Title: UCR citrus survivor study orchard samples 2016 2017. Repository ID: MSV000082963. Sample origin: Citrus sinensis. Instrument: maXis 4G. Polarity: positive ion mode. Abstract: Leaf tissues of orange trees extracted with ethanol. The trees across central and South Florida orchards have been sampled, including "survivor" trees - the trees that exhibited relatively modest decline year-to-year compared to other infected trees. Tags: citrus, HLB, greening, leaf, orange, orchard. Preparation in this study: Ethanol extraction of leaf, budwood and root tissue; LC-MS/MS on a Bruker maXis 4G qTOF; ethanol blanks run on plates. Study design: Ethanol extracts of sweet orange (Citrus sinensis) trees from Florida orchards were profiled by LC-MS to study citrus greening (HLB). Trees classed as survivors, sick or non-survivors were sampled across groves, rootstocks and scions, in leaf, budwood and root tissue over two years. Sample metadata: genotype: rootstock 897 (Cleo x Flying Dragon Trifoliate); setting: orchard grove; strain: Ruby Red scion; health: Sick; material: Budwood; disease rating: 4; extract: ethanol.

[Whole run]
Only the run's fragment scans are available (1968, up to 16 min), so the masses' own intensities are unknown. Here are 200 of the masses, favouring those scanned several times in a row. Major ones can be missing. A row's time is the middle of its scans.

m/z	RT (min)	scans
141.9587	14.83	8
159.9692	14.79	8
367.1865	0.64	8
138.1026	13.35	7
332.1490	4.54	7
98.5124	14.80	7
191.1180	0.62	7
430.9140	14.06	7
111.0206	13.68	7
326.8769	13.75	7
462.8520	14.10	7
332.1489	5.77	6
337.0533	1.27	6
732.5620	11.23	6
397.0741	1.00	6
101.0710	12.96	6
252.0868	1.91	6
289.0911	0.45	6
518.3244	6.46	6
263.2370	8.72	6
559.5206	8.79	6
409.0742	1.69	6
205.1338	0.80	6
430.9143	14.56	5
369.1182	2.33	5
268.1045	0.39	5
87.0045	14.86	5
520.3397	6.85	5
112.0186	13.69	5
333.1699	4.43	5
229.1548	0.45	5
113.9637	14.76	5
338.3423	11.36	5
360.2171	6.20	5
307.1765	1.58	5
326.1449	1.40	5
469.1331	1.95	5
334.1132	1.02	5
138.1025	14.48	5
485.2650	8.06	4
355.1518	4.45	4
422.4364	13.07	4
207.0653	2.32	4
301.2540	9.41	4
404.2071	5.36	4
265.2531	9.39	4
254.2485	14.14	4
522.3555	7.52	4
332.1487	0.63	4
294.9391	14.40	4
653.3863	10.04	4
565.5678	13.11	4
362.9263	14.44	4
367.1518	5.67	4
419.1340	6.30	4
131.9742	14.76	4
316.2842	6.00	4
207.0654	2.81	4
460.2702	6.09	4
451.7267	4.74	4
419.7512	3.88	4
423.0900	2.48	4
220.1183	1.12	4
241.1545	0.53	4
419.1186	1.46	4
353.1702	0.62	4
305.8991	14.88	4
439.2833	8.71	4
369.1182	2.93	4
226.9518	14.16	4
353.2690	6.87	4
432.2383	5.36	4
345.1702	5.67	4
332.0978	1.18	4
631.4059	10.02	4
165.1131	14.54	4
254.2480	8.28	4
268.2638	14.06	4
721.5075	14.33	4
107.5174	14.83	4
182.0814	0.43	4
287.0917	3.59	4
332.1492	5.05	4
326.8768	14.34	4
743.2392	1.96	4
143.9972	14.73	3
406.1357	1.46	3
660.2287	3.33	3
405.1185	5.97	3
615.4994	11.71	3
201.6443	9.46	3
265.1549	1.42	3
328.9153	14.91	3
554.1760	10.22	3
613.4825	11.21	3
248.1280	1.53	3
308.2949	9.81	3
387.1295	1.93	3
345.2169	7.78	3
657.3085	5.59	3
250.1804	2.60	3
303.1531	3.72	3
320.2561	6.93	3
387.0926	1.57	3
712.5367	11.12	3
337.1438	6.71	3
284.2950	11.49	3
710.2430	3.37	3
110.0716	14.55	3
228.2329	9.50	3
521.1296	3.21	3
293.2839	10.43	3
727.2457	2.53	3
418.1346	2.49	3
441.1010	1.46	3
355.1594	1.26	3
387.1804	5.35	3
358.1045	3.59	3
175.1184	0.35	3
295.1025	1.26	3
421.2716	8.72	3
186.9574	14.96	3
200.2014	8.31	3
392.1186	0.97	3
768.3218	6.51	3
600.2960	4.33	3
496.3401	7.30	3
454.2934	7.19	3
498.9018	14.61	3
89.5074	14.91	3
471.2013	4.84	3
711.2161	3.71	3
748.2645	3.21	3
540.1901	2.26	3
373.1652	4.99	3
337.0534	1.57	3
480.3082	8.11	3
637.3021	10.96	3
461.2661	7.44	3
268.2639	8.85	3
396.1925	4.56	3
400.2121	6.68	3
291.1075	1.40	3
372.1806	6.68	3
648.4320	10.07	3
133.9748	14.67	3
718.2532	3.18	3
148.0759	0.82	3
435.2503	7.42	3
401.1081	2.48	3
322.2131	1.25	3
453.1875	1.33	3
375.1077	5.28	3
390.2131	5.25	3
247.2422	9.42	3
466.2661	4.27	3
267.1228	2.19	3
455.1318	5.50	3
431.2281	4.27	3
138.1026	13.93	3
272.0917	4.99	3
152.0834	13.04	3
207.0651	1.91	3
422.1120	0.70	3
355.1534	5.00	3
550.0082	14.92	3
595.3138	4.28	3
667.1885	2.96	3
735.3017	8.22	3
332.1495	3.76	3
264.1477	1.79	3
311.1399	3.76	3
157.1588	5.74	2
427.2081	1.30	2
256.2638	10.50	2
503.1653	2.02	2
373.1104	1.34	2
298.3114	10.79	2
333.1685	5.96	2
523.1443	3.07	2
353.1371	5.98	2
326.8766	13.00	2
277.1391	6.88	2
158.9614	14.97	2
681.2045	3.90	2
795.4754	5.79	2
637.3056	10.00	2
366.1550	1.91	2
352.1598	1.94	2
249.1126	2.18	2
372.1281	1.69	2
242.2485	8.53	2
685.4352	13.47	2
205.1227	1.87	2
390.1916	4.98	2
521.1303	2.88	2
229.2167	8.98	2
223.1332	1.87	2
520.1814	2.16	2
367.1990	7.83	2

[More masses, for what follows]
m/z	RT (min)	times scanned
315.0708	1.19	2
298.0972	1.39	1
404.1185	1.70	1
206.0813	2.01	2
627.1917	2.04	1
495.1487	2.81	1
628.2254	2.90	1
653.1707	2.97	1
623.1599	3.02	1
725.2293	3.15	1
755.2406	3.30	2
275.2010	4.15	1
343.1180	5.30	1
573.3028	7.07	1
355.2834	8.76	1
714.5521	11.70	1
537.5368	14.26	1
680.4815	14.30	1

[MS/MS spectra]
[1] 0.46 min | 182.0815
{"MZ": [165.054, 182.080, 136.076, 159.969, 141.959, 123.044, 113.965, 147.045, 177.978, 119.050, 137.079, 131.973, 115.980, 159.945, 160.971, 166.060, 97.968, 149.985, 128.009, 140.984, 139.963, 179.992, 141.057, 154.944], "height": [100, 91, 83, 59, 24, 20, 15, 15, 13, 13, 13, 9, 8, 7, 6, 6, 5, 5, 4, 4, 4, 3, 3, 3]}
[M+H]+ of C9H11NO3: Tyrosine, NC(Cc1ccc(O)cc1)C(=O)O. (p = 0.93). Likely class: Carboxylic acids and derivatives.
Annotated peaks: m/z 119.050 C8H7O+ (loss of CH5NO2); m/z 123.044 C7H7O2+ (loss of C2H5NO); m/z 136.076 C8H10NO+ tyrosine immonium; m/z 147.045 C9H7O2+ (loss of H2O + NH3); m/z 165.054 C9H9O3+ (loss of NH3); m/z 182.080 precursor
Structure candidates for C9H11NO3 [M+H]+, most likely first: 93% Tyrosine, NC(Cc1ccc(O)cc1)C(=O)O; 7% not listed

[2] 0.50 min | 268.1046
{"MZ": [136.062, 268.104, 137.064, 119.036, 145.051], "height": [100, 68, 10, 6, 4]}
[M+H]+ of C10H13N5O4, probably Adenosine, Nc1ncnc2c1ncn2C1OC(CO)C(O)C1O. (p = 0.89).
Annotated peaks: m/z 119.036 C5H3N4+; m/z 136.062 C5H6N5+ protonated adenine; m/z 145.051 C7H5N4+; m/z 268.104 precursor
Structure candidates for C10H13N5O4 [M+H]+, most likely first: 89% Adenosine, Nc1ncnc2c1ncn2C1OC(CO)C(O)C1O; 11% not listed

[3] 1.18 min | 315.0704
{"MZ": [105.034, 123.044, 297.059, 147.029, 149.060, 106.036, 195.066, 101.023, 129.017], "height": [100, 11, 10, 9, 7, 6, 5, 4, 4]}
[M+H]+ of C13H14O9; best candidate, uncertain: 2-benzoyloxy-3,4,5-trihydroxyhexanedioic acid, O=C(OC(C(=O)O)C(O)C(O)C(O)C(=O)O)c1ccccc1. (p = 0.65).
Annotated peaks: m/z 101.023 C4H5O3+; m/z 105.034 C7H5O+; m/z 123.044 C7H7O2+; m/z 147.029 C5H7O5+; m/z 149.060 C9H9O2+; m/z 195.066 C10H11O4+
Structure candidates for C13H14O9 [M+H]+, most likely first: 65% 2-benzoyloxy-3,4,5-trihydroxyhexanedioic acid, O=C(OC(C(=O)O)C(O)C(O)C(O)C(=O)O)c1ccccc1; 35% not listed

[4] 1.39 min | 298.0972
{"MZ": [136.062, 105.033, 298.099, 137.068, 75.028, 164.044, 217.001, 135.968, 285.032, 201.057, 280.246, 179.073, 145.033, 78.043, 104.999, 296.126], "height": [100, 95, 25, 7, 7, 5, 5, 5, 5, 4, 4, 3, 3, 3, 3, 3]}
[M+H]+ of C11H15N5O3S, probably 5'-methylthioadenosine, CSCC1OC(n2cnc3c(N)ncnc32)C(O)C1O. (p = 0.76).
Annotated peaks: m/z 105.033 C7H5O+; m/z 136.062 C5H6N5+ protonated adenine; m/z 298.099 precursor
Structure candidates for C11H15N5O3S [M+H]+, most likely first: 76% 5'-methylthioadenosine, CSCC1OC(n2cnc3c(N)ncnc32)C(O)C1O; 24% not listed

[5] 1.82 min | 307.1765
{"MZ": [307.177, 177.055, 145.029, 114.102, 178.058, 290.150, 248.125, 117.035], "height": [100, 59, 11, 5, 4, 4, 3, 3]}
[M+H]+, C15H22N4O3, N(CCCCN=C(N)N)C(=O)C=Cc1ccc(O)c(OC)c1, Feruloyl agmatine [level 2].
Annotated peaks: m/z 114.102 C5H12N3+ (*CCCCN=C(N)N); m/z 145.029 C9H5O2+; m/z 177.055 C10H9O3+ feruloyl acylium; m/z 290.150 C15H20N3O3+ (loss of NH3); m/z 307.177 precursor

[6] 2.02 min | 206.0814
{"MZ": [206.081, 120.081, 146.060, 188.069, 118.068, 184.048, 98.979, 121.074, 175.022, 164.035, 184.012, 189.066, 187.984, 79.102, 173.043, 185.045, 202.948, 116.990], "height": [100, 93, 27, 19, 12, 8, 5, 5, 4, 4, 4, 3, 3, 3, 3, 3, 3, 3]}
[M+H]+ of C11H11NO3; best candidate, uncertain: 3-(2,3-dihydroindol-1-yl)-3-oxopropanoic acid, O=C(O)CC(=O)N1CCc2ccccc21. A better scan would help confirm this. (p = 0.56).
Annotated peaks: m/z 120.081 C8H10N+ (loss of C3H2O3); m/z 146.060 C9H8NO+ (loss of C2H4O2); m/z 164.035 C8H6NO3+ (loss of C3H6); m/z 206.081 precursor
Structure candidates for C11H11NO3 [M+H]+, most likely first: 56% 3-(2,3-dihydroindol-1-yl)-3-oxopropanoic acid, O=C(O)CC(=O)N1CCc2ccccc21; 44% not listed

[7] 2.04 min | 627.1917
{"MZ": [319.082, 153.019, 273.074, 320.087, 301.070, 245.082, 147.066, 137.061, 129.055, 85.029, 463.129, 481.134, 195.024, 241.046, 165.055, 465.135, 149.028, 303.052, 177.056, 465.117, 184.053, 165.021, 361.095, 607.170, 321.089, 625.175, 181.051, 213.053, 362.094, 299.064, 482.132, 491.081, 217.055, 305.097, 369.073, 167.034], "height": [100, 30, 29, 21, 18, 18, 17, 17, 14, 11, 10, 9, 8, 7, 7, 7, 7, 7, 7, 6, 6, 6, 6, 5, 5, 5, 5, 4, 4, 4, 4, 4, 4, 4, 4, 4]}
Tentatively COc1cc(C2Oc3cc(O)cc(O)c3C(=O)C2OC2OC(COC3OC(C)C(O)C(O)C3O)C(O)C(O)C2O)ccc1O or a related isomer (C28H34O16, [M+H]+). (p = 0.52).
Annotated peaks: m/z 85.029 C4H5O2+; m/z 129.055 C6H9O3+; m/z 147.066 C6H11O4+; m/z 153.019 C7H5O4+; m/z 165.055 C9H9O3+; m/z 181.051 C9H9O4+; m/z 217.055 C5H13O9+; m/z 245.082 C14H13O4+; m/z 301.070 C16H13O6+; m/z 319.082 C16H15O7+; m/z 463.129 C15H27O16+; m/z 465.117 C25H21O9+; m/z 481.134 C22H25O12+
Structure candidates for C28H34O16 [M+H]+, most likely first: 8% COc1cc(C2Oc3cc(O)cc(O)c3C(=O)C2OC2OC(COC3OC(C)C(O)C(O)C3O)C(O)C(O)C2O)ccc1O; 7% COc1ccc(C2Oc3cc(OC4OC(CO)C(O)C(O)C4OC4OC(C)C(O)C(O)C4O)cc(O)c3C(=O)C2O)cc1O; 85% not listed

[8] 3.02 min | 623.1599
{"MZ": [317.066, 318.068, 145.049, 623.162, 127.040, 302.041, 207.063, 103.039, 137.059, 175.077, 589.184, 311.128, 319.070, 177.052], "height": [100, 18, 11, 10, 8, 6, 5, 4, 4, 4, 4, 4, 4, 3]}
Tentatively COc1cc(-c2oc3cc(O)cc(O)c3c(=O)c2OC2OC(COC(=O)CC(C)(O)CC(=O)O)C(O)C(O)C2O)ccc1O or a related isomer (C28H30O16, [M+H]+). (p = 0.55).
Annotated peaks: m/z 103.039 C4H7O3+; m/z 127.040 C6H7O3+; m/z 137.059 C8H9O2+; m/z 145.049 C6H9O4+; m/z 317.066 C16H13O7+; m/z 623.162 precursor

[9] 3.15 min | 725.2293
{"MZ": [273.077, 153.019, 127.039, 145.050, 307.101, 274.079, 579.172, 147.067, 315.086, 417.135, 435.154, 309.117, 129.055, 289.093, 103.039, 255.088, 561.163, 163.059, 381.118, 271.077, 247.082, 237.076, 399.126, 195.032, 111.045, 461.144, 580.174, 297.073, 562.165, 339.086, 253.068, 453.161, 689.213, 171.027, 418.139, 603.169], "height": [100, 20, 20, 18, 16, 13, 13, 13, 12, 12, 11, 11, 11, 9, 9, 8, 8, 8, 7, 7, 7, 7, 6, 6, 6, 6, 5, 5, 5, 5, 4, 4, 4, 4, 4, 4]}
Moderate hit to Melitidin, CC1OC(OC2C(Oc3cc(O)c4c(c3)OC(c3ccc(O)cc3)CC4=O)OC(COC(=O)CC(C)(O)CC(=O)O)C(O)C2O)C(O)C(O)C1O; C33H40O18 as [M+H]+. The formula is firmer than the structure.
Annotated peaks: m/z 111.045 C6H7O2+; m/z 127.039 C6H7O3+; m/z 129.055 C6H9O3+; m/z 145.050 C6H9O4+; m/z 163.059 C6H11O5+; m/z 237.076 C12H13O5+; m/z 247.082 C10H15O7+; m/z 273.077 C15H13O5+; m/z 289.093 C12H17O8+; m/z 309.117 C12H21O9+; m/z 315.086 C17H15O6+; m/z 339.086 C19H15O6+; m/z 381.118 C18H21O9+

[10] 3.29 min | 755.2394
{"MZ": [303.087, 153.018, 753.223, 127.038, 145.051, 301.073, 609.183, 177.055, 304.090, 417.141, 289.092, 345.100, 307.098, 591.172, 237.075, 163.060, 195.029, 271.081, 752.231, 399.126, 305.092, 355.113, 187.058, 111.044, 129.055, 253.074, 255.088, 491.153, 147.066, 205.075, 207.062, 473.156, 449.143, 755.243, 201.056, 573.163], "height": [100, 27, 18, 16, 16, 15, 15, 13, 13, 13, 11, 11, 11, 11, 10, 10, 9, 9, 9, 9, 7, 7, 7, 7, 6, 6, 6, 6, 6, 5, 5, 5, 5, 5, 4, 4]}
Level 3: C34H42O19 | [M+H]+ | COc1cc(C2CC(=O)c3c(O)cc(OC4OC(COC(=O)CC(C)(O)CC(=O)O)C(O)C(O)C4OC4OC(C)C(O)C(O)C4O)cc3O2)ccc1O or isomer. Compound class: Phenylpropanoids and polyketides / Flavonoids.
Annotated peaks: m/z 111.044 C6H7O2+; m/z 127.038 C6H7O3+; m/z 129.055 C6H9O3+; m/z 147.066 C6H11O4+; m/z 153.018 C7H5O4+; m/z 163.060 C6H11O5+; m/z 177.055 C10H9O3+; m/z 195.029 C9H7O5+; m/z 237.075 C12H13O5+; m/z 271.081 C12H15O7+; m/z 289.092 C12H17O8+; m/z 303.087 C16H15O6+; m/z 307.098 C19H15O4+; m/z 417.141 C18H25O11+; m/z 591.172 C28H31O14+; m/z 609.183 C28H33O15+; m/z 755.243 precursor

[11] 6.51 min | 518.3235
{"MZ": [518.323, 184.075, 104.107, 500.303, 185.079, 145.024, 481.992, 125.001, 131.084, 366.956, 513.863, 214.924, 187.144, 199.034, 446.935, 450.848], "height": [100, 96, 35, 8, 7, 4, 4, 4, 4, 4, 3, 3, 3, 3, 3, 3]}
Fragments are those of a lysophosphatidylcholine. Mass fits LPC 18:3, C26H48NO7P, as [M+H]+. Double-bond position and branching are not determined.
Annotated peaks: m/z 104.107 C5H14NO+; m/z 125.001 C2H6O4P+; m/z 184.075 C12H10NO+; m/z 518.323 precursor

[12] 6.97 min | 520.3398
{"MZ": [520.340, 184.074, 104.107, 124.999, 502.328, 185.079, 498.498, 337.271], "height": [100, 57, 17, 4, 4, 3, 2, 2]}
Lipid: LPC 18:2 (C26H50NO7P, [M+H]+).
Annotated peaks: m/z 104.107 C5H14NO+; m/z 124.999 C2H6O4P+; m/z 184.074 C5H15NO4P+; m/z 502.328 C26H49NO6P+ (loss of H2O); m/z 520.340 precursor

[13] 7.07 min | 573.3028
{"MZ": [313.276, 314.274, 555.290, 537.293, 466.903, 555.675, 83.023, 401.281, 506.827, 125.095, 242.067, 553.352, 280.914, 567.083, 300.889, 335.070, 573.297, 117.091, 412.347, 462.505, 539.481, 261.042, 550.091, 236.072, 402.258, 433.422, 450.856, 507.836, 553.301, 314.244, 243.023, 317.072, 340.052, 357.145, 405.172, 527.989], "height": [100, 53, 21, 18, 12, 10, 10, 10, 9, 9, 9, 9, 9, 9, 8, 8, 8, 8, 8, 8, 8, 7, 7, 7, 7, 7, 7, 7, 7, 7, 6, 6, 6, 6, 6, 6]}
Tentatively the lipid LPI 16:0 (C25H49O12P, [M+H]+). (p = 0.58).
Annotated peaks: m/z 117.091 C6H13O2+; m/z 125.095 C8H13O+; m/z 313.276 C19H37O3+; m/z 401.281 C22H42O4P+; m/z 573.297 precursor

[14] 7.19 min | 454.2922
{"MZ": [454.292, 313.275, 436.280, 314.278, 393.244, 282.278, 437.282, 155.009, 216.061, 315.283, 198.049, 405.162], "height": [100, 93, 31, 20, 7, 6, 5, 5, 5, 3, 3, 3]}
Fragments are those of a lysophosphatidylethanolamine. Mass fits LPE 16:0, C21H44NO7P, as [M+H]+.
Annotated peaks: m/z 313.275 C19H37O3+; m/z 454.292 precursor

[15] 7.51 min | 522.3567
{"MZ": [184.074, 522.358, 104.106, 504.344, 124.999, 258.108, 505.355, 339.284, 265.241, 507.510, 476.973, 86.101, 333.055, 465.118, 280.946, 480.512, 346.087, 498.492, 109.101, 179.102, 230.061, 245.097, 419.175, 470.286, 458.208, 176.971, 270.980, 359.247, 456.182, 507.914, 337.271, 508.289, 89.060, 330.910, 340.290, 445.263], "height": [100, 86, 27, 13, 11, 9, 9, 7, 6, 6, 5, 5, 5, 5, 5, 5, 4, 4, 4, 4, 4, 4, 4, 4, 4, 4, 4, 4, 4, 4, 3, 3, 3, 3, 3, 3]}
lysophosphatidylcholine; LPC 18:1; C26H52NO7P; [M+H]+. Double-bond position and branching are not determined.
Annotated peaks: m/z 109.101 C8H13+; m/z 124.999 C2H6O4P+; m/z 184.074 C5H15NO4P+; m/z 504.344 C26H51NO6P+ (loss of H2O); m/z 522.358 precursor

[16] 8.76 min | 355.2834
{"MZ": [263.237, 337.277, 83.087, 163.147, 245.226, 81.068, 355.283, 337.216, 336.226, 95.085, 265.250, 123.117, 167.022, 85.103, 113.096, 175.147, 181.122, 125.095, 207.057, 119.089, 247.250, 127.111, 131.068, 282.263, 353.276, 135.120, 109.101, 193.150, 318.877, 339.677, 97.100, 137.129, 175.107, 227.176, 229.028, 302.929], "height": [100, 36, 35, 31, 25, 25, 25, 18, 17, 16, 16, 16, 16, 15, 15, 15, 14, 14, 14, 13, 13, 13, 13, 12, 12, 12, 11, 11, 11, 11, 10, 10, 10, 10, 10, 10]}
Tentatively the lipid MG 18:2 (C21H38O4, [M+H]+).

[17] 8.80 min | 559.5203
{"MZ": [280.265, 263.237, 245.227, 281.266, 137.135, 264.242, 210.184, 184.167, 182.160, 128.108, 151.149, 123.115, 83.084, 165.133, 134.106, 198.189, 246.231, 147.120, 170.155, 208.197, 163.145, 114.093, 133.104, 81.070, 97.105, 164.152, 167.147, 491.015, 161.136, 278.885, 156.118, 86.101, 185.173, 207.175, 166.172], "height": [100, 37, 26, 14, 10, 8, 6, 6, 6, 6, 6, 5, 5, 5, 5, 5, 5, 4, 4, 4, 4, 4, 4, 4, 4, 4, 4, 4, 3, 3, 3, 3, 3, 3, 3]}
Likely the lipid FA 18:2 amide (C18H33NO, [2M+H]+). Another ion of the same compound would help confirm this. (p = 0.78).
Annotated peaks: m/z 151.149 C11H19+; m/z 163.145 C7H19N2O2+; m/z 245.227 C18H29+; m/z 263.237 C18H31O+; m/z 280.265 C18H34NO+

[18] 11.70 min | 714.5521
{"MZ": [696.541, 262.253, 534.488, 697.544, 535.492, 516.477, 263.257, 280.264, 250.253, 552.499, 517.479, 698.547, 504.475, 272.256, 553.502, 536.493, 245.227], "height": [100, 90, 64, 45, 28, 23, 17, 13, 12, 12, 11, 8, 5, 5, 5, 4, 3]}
Tentatively the lipid HexCer 34:2;O3 (C40H75NO9, [M+H]+). (p = 0.51).
Annotated peaks: m/z 250.253 C17H32N+; m/z 262.253 C18H32N+; m/z 280.264 C18H34NO+; m/z 516.477 C34H62NO2+; m/z 534.488 C34H64NO3+; m/z 552.499 C34H66NO4+; m/z 696.541 C40H74NO8+ (loss of H2O)

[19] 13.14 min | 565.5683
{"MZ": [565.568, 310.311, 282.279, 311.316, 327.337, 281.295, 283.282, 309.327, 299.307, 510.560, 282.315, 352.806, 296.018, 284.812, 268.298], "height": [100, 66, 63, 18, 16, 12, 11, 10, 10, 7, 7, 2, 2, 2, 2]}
[M+H]+ of C36H72N2O2; probably N-[2-(hexadecanoylamino)ethyl]octadecanamide, CCCCCCCCCCCCCCCCCC(=O)NCCNC(=O)CCCCCCCCCCCCCCC or a near isomer. (p = 0.72).
Annotated peaks: m/z 281.295 C18H37N2+; m/z 282.279 C18H36NO+; m/z 282.315 C19H40N+; m/z 299.307 C18H39N2O+; m/z 309.327 C20H41N2+; m/z 310.311 C20H40NO+; m/z 327.337 C20H43N2O+; m/z 510.560 C34H72NO+ (loss of C2HNO); m/z 565.568 precursor

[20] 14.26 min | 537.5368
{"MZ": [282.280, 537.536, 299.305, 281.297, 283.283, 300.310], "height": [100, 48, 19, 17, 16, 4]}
Tentatively N-[2-(hexadecanoylamino)ethyl]hexadecanamide, CCCCCCCCCCCCCCCC(=O)NCCNC(=O)CCCCCCCCCCCCCCC or a related isomer (C34H68N2O2, [M+H]+). (p = 0.64). Likely class: Fatty Acyls. A better scan would help confirm this.
Annotated peaks: m/z 282.280 C18H36NO+; m/z 299.305 C18H39N2O+; m/z 537.536 precursor

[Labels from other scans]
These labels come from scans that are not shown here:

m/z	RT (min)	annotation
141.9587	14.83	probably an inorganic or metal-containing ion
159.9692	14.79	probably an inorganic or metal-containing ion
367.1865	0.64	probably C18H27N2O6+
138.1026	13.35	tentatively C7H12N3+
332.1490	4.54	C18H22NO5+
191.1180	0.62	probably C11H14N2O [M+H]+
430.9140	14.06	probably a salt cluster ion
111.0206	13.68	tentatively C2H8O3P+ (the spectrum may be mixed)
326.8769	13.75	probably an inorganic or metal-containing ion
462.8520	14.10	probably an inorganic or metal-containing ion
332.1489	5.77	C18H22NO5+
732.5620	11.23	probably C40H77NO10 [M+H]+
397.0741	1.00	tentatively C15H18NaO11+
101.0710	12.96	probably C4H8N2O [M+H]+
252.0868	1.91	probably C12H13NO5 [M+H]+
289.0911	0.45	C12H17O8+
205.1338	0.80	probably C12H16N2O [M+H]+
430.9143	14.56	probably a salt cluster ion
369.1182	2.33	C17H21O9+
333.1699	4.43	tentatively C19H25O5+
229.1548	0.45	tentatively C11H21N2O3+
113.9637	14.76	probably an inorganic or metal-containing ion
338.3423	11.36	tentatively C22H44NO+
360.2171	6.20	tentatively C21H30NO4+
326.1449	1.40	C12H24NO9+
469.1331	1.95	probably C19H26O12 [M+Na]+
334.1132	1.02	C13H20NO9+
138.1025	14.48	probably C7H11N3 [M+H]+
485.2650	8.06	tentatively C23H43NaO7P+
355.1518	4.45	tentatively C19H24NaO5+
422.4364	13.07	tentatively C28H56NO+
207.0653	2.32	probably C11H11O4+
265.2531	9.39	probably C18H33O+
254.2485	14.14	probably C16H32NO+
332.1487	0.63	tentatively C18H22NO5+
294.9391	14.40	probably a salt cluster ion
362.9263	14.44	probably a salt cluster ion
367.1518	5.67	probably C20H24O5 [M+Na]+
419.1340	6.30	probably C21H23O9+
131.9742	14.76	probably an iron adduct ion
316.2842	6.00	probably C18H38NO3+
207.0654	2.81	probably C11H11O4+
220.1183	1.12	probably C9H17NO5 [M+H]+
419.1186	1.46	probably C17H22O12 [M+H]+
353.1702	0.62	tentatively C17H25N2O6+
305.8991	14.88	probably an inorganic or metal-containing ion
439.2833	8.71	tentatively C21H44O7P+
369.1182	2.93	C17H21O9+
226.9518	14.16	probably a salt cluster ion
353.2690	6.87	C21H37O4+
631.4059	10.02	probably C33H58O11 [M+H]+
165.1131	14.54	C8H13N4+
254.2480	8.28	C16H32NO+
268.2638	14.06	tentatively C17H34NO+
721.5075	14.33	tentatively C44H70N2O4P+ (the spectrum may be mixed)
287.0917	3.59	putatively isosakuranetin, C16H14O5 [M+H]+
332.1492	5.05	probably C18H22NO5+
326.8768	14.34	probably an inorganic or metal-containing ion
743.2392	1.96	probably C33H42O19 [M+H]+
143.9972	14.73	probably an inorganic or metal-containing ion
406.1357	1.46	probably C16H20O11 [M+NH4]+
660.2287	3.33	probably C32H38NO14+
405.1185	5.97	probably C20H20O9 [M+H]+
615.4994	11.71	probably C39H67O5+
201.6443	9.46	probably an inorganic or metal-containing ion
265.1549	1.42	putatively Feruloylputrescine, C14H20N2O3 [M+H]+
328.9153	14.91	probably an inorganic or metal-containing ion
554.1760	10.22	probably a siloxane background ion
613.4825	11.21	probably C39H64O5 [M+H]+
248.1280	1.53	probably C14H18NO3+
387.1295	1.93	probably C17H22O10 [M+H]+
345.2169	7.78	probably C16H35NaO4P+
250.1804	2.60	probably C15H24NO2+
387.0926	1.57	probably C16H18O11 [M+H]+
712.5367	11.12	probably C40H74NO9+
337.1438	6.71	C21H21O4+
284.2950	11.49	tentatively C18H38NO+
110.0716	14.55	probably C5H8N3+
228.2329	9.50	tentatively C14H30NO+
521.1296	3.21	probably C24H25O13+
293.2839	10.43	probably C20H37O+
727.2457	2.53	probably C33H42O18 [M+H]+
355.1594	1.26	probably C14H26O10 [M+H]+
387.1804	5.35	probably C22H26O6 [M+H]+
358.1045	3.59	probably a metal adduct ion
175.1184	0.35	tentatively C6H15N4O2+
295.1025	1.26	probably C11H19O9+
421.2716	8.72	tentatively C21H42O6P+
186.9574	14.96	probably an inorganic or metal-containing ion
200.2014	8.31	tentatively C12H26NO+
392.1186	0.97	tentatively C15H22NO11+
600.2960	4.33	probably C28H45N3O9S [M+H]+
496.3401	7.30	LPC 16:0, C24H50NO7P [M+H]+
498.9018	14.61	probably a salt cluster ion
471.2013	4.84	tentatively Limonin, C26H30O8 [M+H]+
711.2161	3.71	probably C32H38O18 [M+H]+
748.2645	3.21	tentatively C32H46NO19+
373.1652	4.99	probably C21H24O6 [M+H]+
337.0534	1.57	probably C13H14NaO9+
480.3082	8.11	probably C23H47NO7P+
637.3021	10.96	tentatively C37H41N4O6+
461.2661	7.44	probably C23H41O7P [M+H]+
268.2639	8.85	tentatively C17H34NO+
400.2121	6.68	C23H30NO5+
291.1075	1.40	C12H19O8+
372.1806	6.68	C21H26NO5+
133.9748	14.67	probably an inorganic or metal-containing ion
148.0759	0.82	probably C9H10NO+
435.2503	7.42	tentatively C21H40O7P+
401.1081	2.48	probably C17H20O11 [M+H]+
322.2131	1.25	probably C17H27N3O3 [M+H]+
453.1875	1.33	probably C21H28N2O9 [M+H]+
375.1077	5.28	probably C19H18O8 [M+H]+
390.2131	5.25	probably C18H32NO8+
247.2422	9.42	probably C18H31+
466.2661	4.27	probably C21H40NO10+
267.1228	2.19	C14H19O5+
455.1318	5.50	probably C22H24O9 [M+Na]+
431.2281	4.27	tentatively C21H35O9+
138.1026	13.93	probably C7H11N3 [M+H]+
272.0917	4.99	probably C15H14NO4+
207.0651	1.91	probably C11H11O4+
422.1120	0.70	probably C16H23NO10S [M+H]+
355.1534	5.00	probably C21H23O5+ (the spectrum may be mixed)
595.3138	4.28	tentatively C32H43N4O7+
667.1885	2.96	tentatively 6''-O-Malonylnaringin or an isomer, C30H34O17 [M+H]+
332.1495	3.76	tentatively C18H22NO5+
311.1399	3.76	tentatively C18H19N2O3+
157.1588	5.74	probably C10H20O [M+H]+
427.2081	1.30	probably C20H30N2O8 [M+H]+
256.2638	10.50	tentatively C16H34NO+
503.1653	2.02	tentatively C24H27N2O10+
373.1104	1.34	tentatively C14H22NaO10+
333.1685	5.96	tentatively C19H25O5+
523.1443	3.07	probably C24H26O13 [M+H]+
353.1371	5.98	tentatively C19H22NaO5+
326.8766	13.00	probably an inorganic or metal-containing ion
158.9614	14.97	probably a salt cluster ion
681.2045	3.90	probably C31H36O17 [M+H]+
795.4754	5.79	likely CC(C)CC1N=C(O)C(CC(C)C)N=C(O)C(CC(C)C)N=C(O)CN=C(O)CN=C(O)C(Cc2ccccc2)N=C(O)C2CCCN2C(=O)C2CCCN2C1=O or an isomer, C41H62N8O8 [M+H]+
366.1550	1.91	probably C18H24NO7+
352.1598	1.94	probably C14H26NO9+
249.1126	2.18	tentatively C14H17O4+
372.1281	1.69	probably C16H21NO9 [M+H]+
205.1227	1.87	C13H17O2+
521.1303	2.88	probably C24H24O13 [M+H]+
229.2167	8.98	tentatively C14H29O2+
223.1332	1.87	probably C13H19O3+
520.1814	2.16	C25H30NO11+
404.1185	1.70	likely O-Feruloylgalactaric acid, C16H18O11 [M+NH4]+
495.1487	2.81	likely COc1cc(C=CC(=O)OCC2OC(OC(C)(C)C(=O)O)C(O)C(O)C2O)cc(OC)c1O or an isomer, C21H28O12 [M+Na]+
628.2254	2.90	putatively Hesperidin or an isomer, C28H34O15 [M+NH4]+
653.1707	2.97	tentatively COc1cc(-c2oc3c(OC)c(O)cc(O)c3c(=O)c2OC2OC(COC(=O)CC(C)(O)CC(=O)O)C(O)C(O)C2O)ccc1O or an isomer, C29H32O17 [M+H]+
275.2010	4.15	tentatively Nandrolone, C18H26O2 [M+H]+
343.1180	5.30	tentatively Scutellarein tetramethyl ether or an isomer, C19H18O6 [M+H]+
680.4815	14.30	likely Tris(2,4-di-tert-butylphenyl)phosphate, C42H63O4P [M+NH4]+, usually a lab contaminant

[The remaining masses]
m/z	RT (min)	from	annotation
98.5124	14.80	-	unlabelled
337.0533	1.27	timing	probably [M+Na]+ of the molecule that gives 315.0708 (C13H14O9)
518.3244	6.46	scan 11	LPC 18:3, C26H48NO7P [M+H]+
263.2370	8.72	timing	probably [M+H-NH3]+ of the molecule that gives 559.5206 (likely FA 18:2 amide)
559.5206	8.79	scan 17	likely FA 18:2 amide, C18H33NO [2M+H]+
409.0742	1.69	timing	probably [M+Na]+ of the molecule that gives 404.1185 (likely O-Feruloylgalactaric acid)
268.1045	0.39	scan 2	likely Adenosine, C10H13N5O4 [M+H]+
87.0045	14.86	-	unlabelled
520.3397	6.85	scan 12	LPC 18:2, C26H50NO7P [M+H]+
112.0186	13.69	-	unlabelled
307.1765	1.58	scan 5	putatively Feruloyl agmatine, C15H22N4O3 [M+H]+
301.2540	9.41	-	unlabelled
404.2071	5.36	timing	probably [M+NH4]+ of the molecule that gives 387.1804 (C22H26O6)
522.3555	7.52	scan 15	LPC 18:1, C26H52NO7P [M+H]+
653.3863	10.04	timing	probably [M+Na]+ of the molecule that gives 631.4059 (C33H58O11)
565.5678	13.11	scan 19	likely N-[2-(hexadecanoylamino)ethyl]octadecanamide or an isomer, C36H72N2O2 [M+H]+, usually a lab contaminant
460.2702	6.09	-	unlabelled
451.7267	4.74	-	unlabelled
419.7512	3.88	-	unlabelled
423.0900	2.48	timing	probably [M+Na]+ of the molecule that gives 401.1081 (C17H20O11)
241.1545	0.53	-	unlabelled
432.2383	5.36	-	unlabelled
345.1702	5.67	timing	probably [M+H]+ of the molecule that gives 367.1518 (C20H24O5)
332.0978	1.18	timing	probably [M+NH4]+ of the molecule that gives 315.0708 (C13H14O9)
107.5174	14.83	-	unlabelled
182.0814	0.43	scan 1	Tyrosine, C9H11NO3 [M+H]+
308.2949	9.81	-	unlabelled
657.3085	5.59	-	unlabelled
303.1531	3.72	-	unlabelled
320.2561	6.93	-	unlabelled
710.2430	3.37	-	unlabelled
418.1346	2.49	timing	probably [M+NH4]+ of the molecule that gives 401.1081 (C17H20O11)
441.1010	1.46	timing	probably [M+Na]+ of the molecule that gives 419.1186 (C17H22O12)
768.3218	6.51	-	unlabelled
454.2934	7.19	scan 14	LPE 16:0, C21H44NO7P [M+H]+
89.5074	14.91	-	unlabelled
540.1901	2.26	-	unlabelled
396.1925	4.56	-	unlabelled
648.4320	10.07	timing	probably [M+NH4]+ of the molecule that gives 631.4059 (C33H58O11)
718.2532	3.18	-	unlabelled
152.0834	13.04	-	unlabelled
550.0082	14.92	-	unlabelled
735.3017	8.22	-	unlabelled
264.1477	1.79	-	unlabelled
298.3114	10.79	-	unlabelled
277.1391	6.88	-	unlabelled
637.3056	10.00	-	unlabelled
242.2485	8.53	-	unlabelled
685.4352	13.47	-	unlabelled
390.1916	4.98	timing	probably [M+NH4]+ of the molecule that gives 373.1652 (C21H24O6)
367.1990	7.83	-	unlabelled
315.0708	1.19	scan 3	tentatively 2-benzoyloxy-3,4,5-trihydroxyhexanedioic acid, C13H14O9 [M+H]+
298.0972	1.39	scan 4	likely 5'-methylthioadenosine, C11H15N5O3S [M+H]+
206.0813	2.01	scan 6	tentatively 3-(2,3-dihydroindol-1-yl)-3-oxopropanoic acid, C11H11NO3 [M+H]+
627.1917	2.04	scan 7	tentatively COc1cc(C2Oc3cc(O)cc(O)c3C(=O)C2OC2OC(COC3OC(C)C(O)C(O)C3O)C(O)C(O)C2O)ccc1O or an isomer, C28H34O16 [M+H]+
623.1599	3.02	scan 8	tentatively COc1cc(-c2oc3cc(O)cc(O)c3c(=O)c2OC2OC(COC(=O)CC(C)(O)CC(=O)O)C(O)C(O)C2O)ccc1O or an isomer, C28H30O16 [M+H]+
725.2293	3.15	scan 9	tentatively Melitidin or an isomer, C33H40O18 [M+H]+
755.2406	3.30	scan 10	tentatively COc1cc(C2CC(=O)c3c(O)cc(OC4OC(COC(=O)CC(C)(O)CC(=O)O)C(O)C(O)C4OC4OC(C)C(O)C(O)C4O)cc3O2)ccc1O or an isomer, C34H42O19 [M+H]+
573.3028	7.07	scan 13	tentatively LPI 16:0, C25H49O12P [M+H]+
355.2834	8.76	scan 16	tentatively MG 18:2, C21H38O4 [M+H]+
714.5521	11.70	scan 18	tentatively HexCer 34:2;O3, C40H75NO9 [M+H]+
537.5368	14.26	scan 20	tentatively N-[2-(hexadecanoylamino)ethyl]hexadecanamide or an isomer, C34H68N2O2 [M+H]+, usually a lab contaminant

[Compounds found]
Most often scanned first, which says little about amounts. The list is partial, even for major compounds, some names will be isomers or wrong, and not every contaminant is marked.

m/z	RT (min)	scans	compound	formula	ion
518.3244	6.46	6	LPC 18:3	C26H48NO7P	[M+H]+
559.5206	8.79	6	likely FA 18:2 amide	C18H33NO	[2M+H]+
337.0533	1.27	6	tentatively 2-benzoyloxy-3,4,5-trihydroxyhexanedioic acid	C13H14O9	probably [M+Na]+
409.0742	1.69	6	likely O-Feruloylgalactaric acid	C16H18O11	probably [M+Na]+
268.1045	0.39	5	likely Adenosine	C10H13N5O4	[M+H]+
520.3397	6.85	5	LPC 18:2	C26H50NO7P	[M+H]+
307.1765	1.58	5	putatively Feruloyl agmatine	C15H22N4O3	[M+H]+
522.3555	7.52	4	LPC 18:1	C26H52NO7P	[M+H]+
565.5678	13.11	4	likely N-[2-(hexadecanoylamino)ethyl]octadecanamide or an isomer, usually a lab contaminant	C36H72N2O2	[M+H]+
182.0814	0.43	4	Tyrosine	C9H11NO3	[M+H]+
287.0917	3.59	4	putatively isosakuranetin	C16H14O5	[M+H]+
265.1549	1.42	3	putatively Feruloylputrescine	C14H20N2O3	[M+H]+
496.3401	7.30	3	LPC 16:0	C24H50NO7P	[M+H]+
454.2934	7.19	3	LPE 16:0	C21H44NO7P	[M+H]+
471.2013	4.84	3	tentatively Limonin	C26H30O8	[M+H]+
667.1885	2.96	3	tentatively 6''-O-Malonylnaringin or an isomer	C30H34O17	[M+H]+
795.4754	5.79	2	likely CC(C)CC1N=C(O)C(CC(C)C)N=C(O)C(CC(C)C)N=C(O)CN=C(O)CN=C(O)C(Cc2ccccc2)N=C(O)C2CCCN2C(=O)C2CCCN2C1=O or an isomer	C41H62N8O8	[M+H]+
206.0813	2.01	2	tentatively 3-(2,3-dihydroindol-1-yl)-3-oxopropanoic acid	C11H11NO3	[M+H]+
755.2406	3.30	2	tentatively COc1cc(C2CC(=O)c3c(O)cc(OC4OC(COC(=O)CC(C)(O)CC(=O)O)C(O)C(O)C4OC4OC(C)C(O)C(O)C4O)cc3O2)ccc1O or an isomer	C34H42O19	[M+H]+
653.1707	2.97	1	tentatively COc1cc(-c2oc3c(OC)c(O)cc(O)c3c(=O)c2OC2OC(COC(=O)CC(C)(O)CC(=O)O)C(O)C(O)C2O)ccc1O or an isomer	C29H32O17	[M+H]+
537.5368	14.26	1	tentatively N-[2-(hexadecanoylamino)ethyl]hexadecanamide or an isomer, usually a lab contaminant	C34H68N2O2	[M+H]+
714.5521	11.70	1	tentatively HexCer 34:2;O3	C40H75NO9	[M+H]+
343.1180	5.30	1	tentatively Scutellarein tetramethyl ether or an isomer	C19H18O6	[M+H]+
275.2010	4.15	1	tentatively Nandrolone	C18H26O2	[M+H]+
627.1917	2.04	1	tentatively COc1cc(C2Oc3cc(O)cc(O)c3C(=O)C2OC2OC(COC3OC(C)C(O)C(O)C3O)C(O)C(O)C2O)ccc1O or an isomer	C28H34O16	[M+H]+
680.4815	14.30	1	likely Tris(2,4-di-tert-butylphenyl)phosphate, usually a lab contaminant	C42H63O4P	[M+NH4]+
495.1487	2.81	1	likely COc1cc(C=CC(=O)OCC2OC(OC(C)(C)C(=O)O)C(O)C(O)C2O)cc(OC)c1O or an isomer	C21H28O12	[M+Na]+
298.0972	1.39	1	likely 5'-methylthioadenosine	C11H15N5O3S	[M+H]+
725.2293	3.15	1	tentatively Melitidin or an isomer	C33H40O18	[M+H]+
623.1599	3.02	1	tentatively COc1cc(-c2oc3cc(O)cc(O)c3c(=O)c2OC2OC(COC(=O)CC(C)(O)CC(=O)O)C(O)C(O)C2O)ccc1O or an isomer	C28H30O16	[M+H]+
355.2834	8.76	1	tentatively MG 18:2	C21H38O4	[M+H]+
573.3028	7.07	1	tentatively LPI 16:0	C25H49O12P	[M+H]+
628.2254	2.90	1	putatively Hesperidin or an isomer	C28H34O15	[M+NH4]+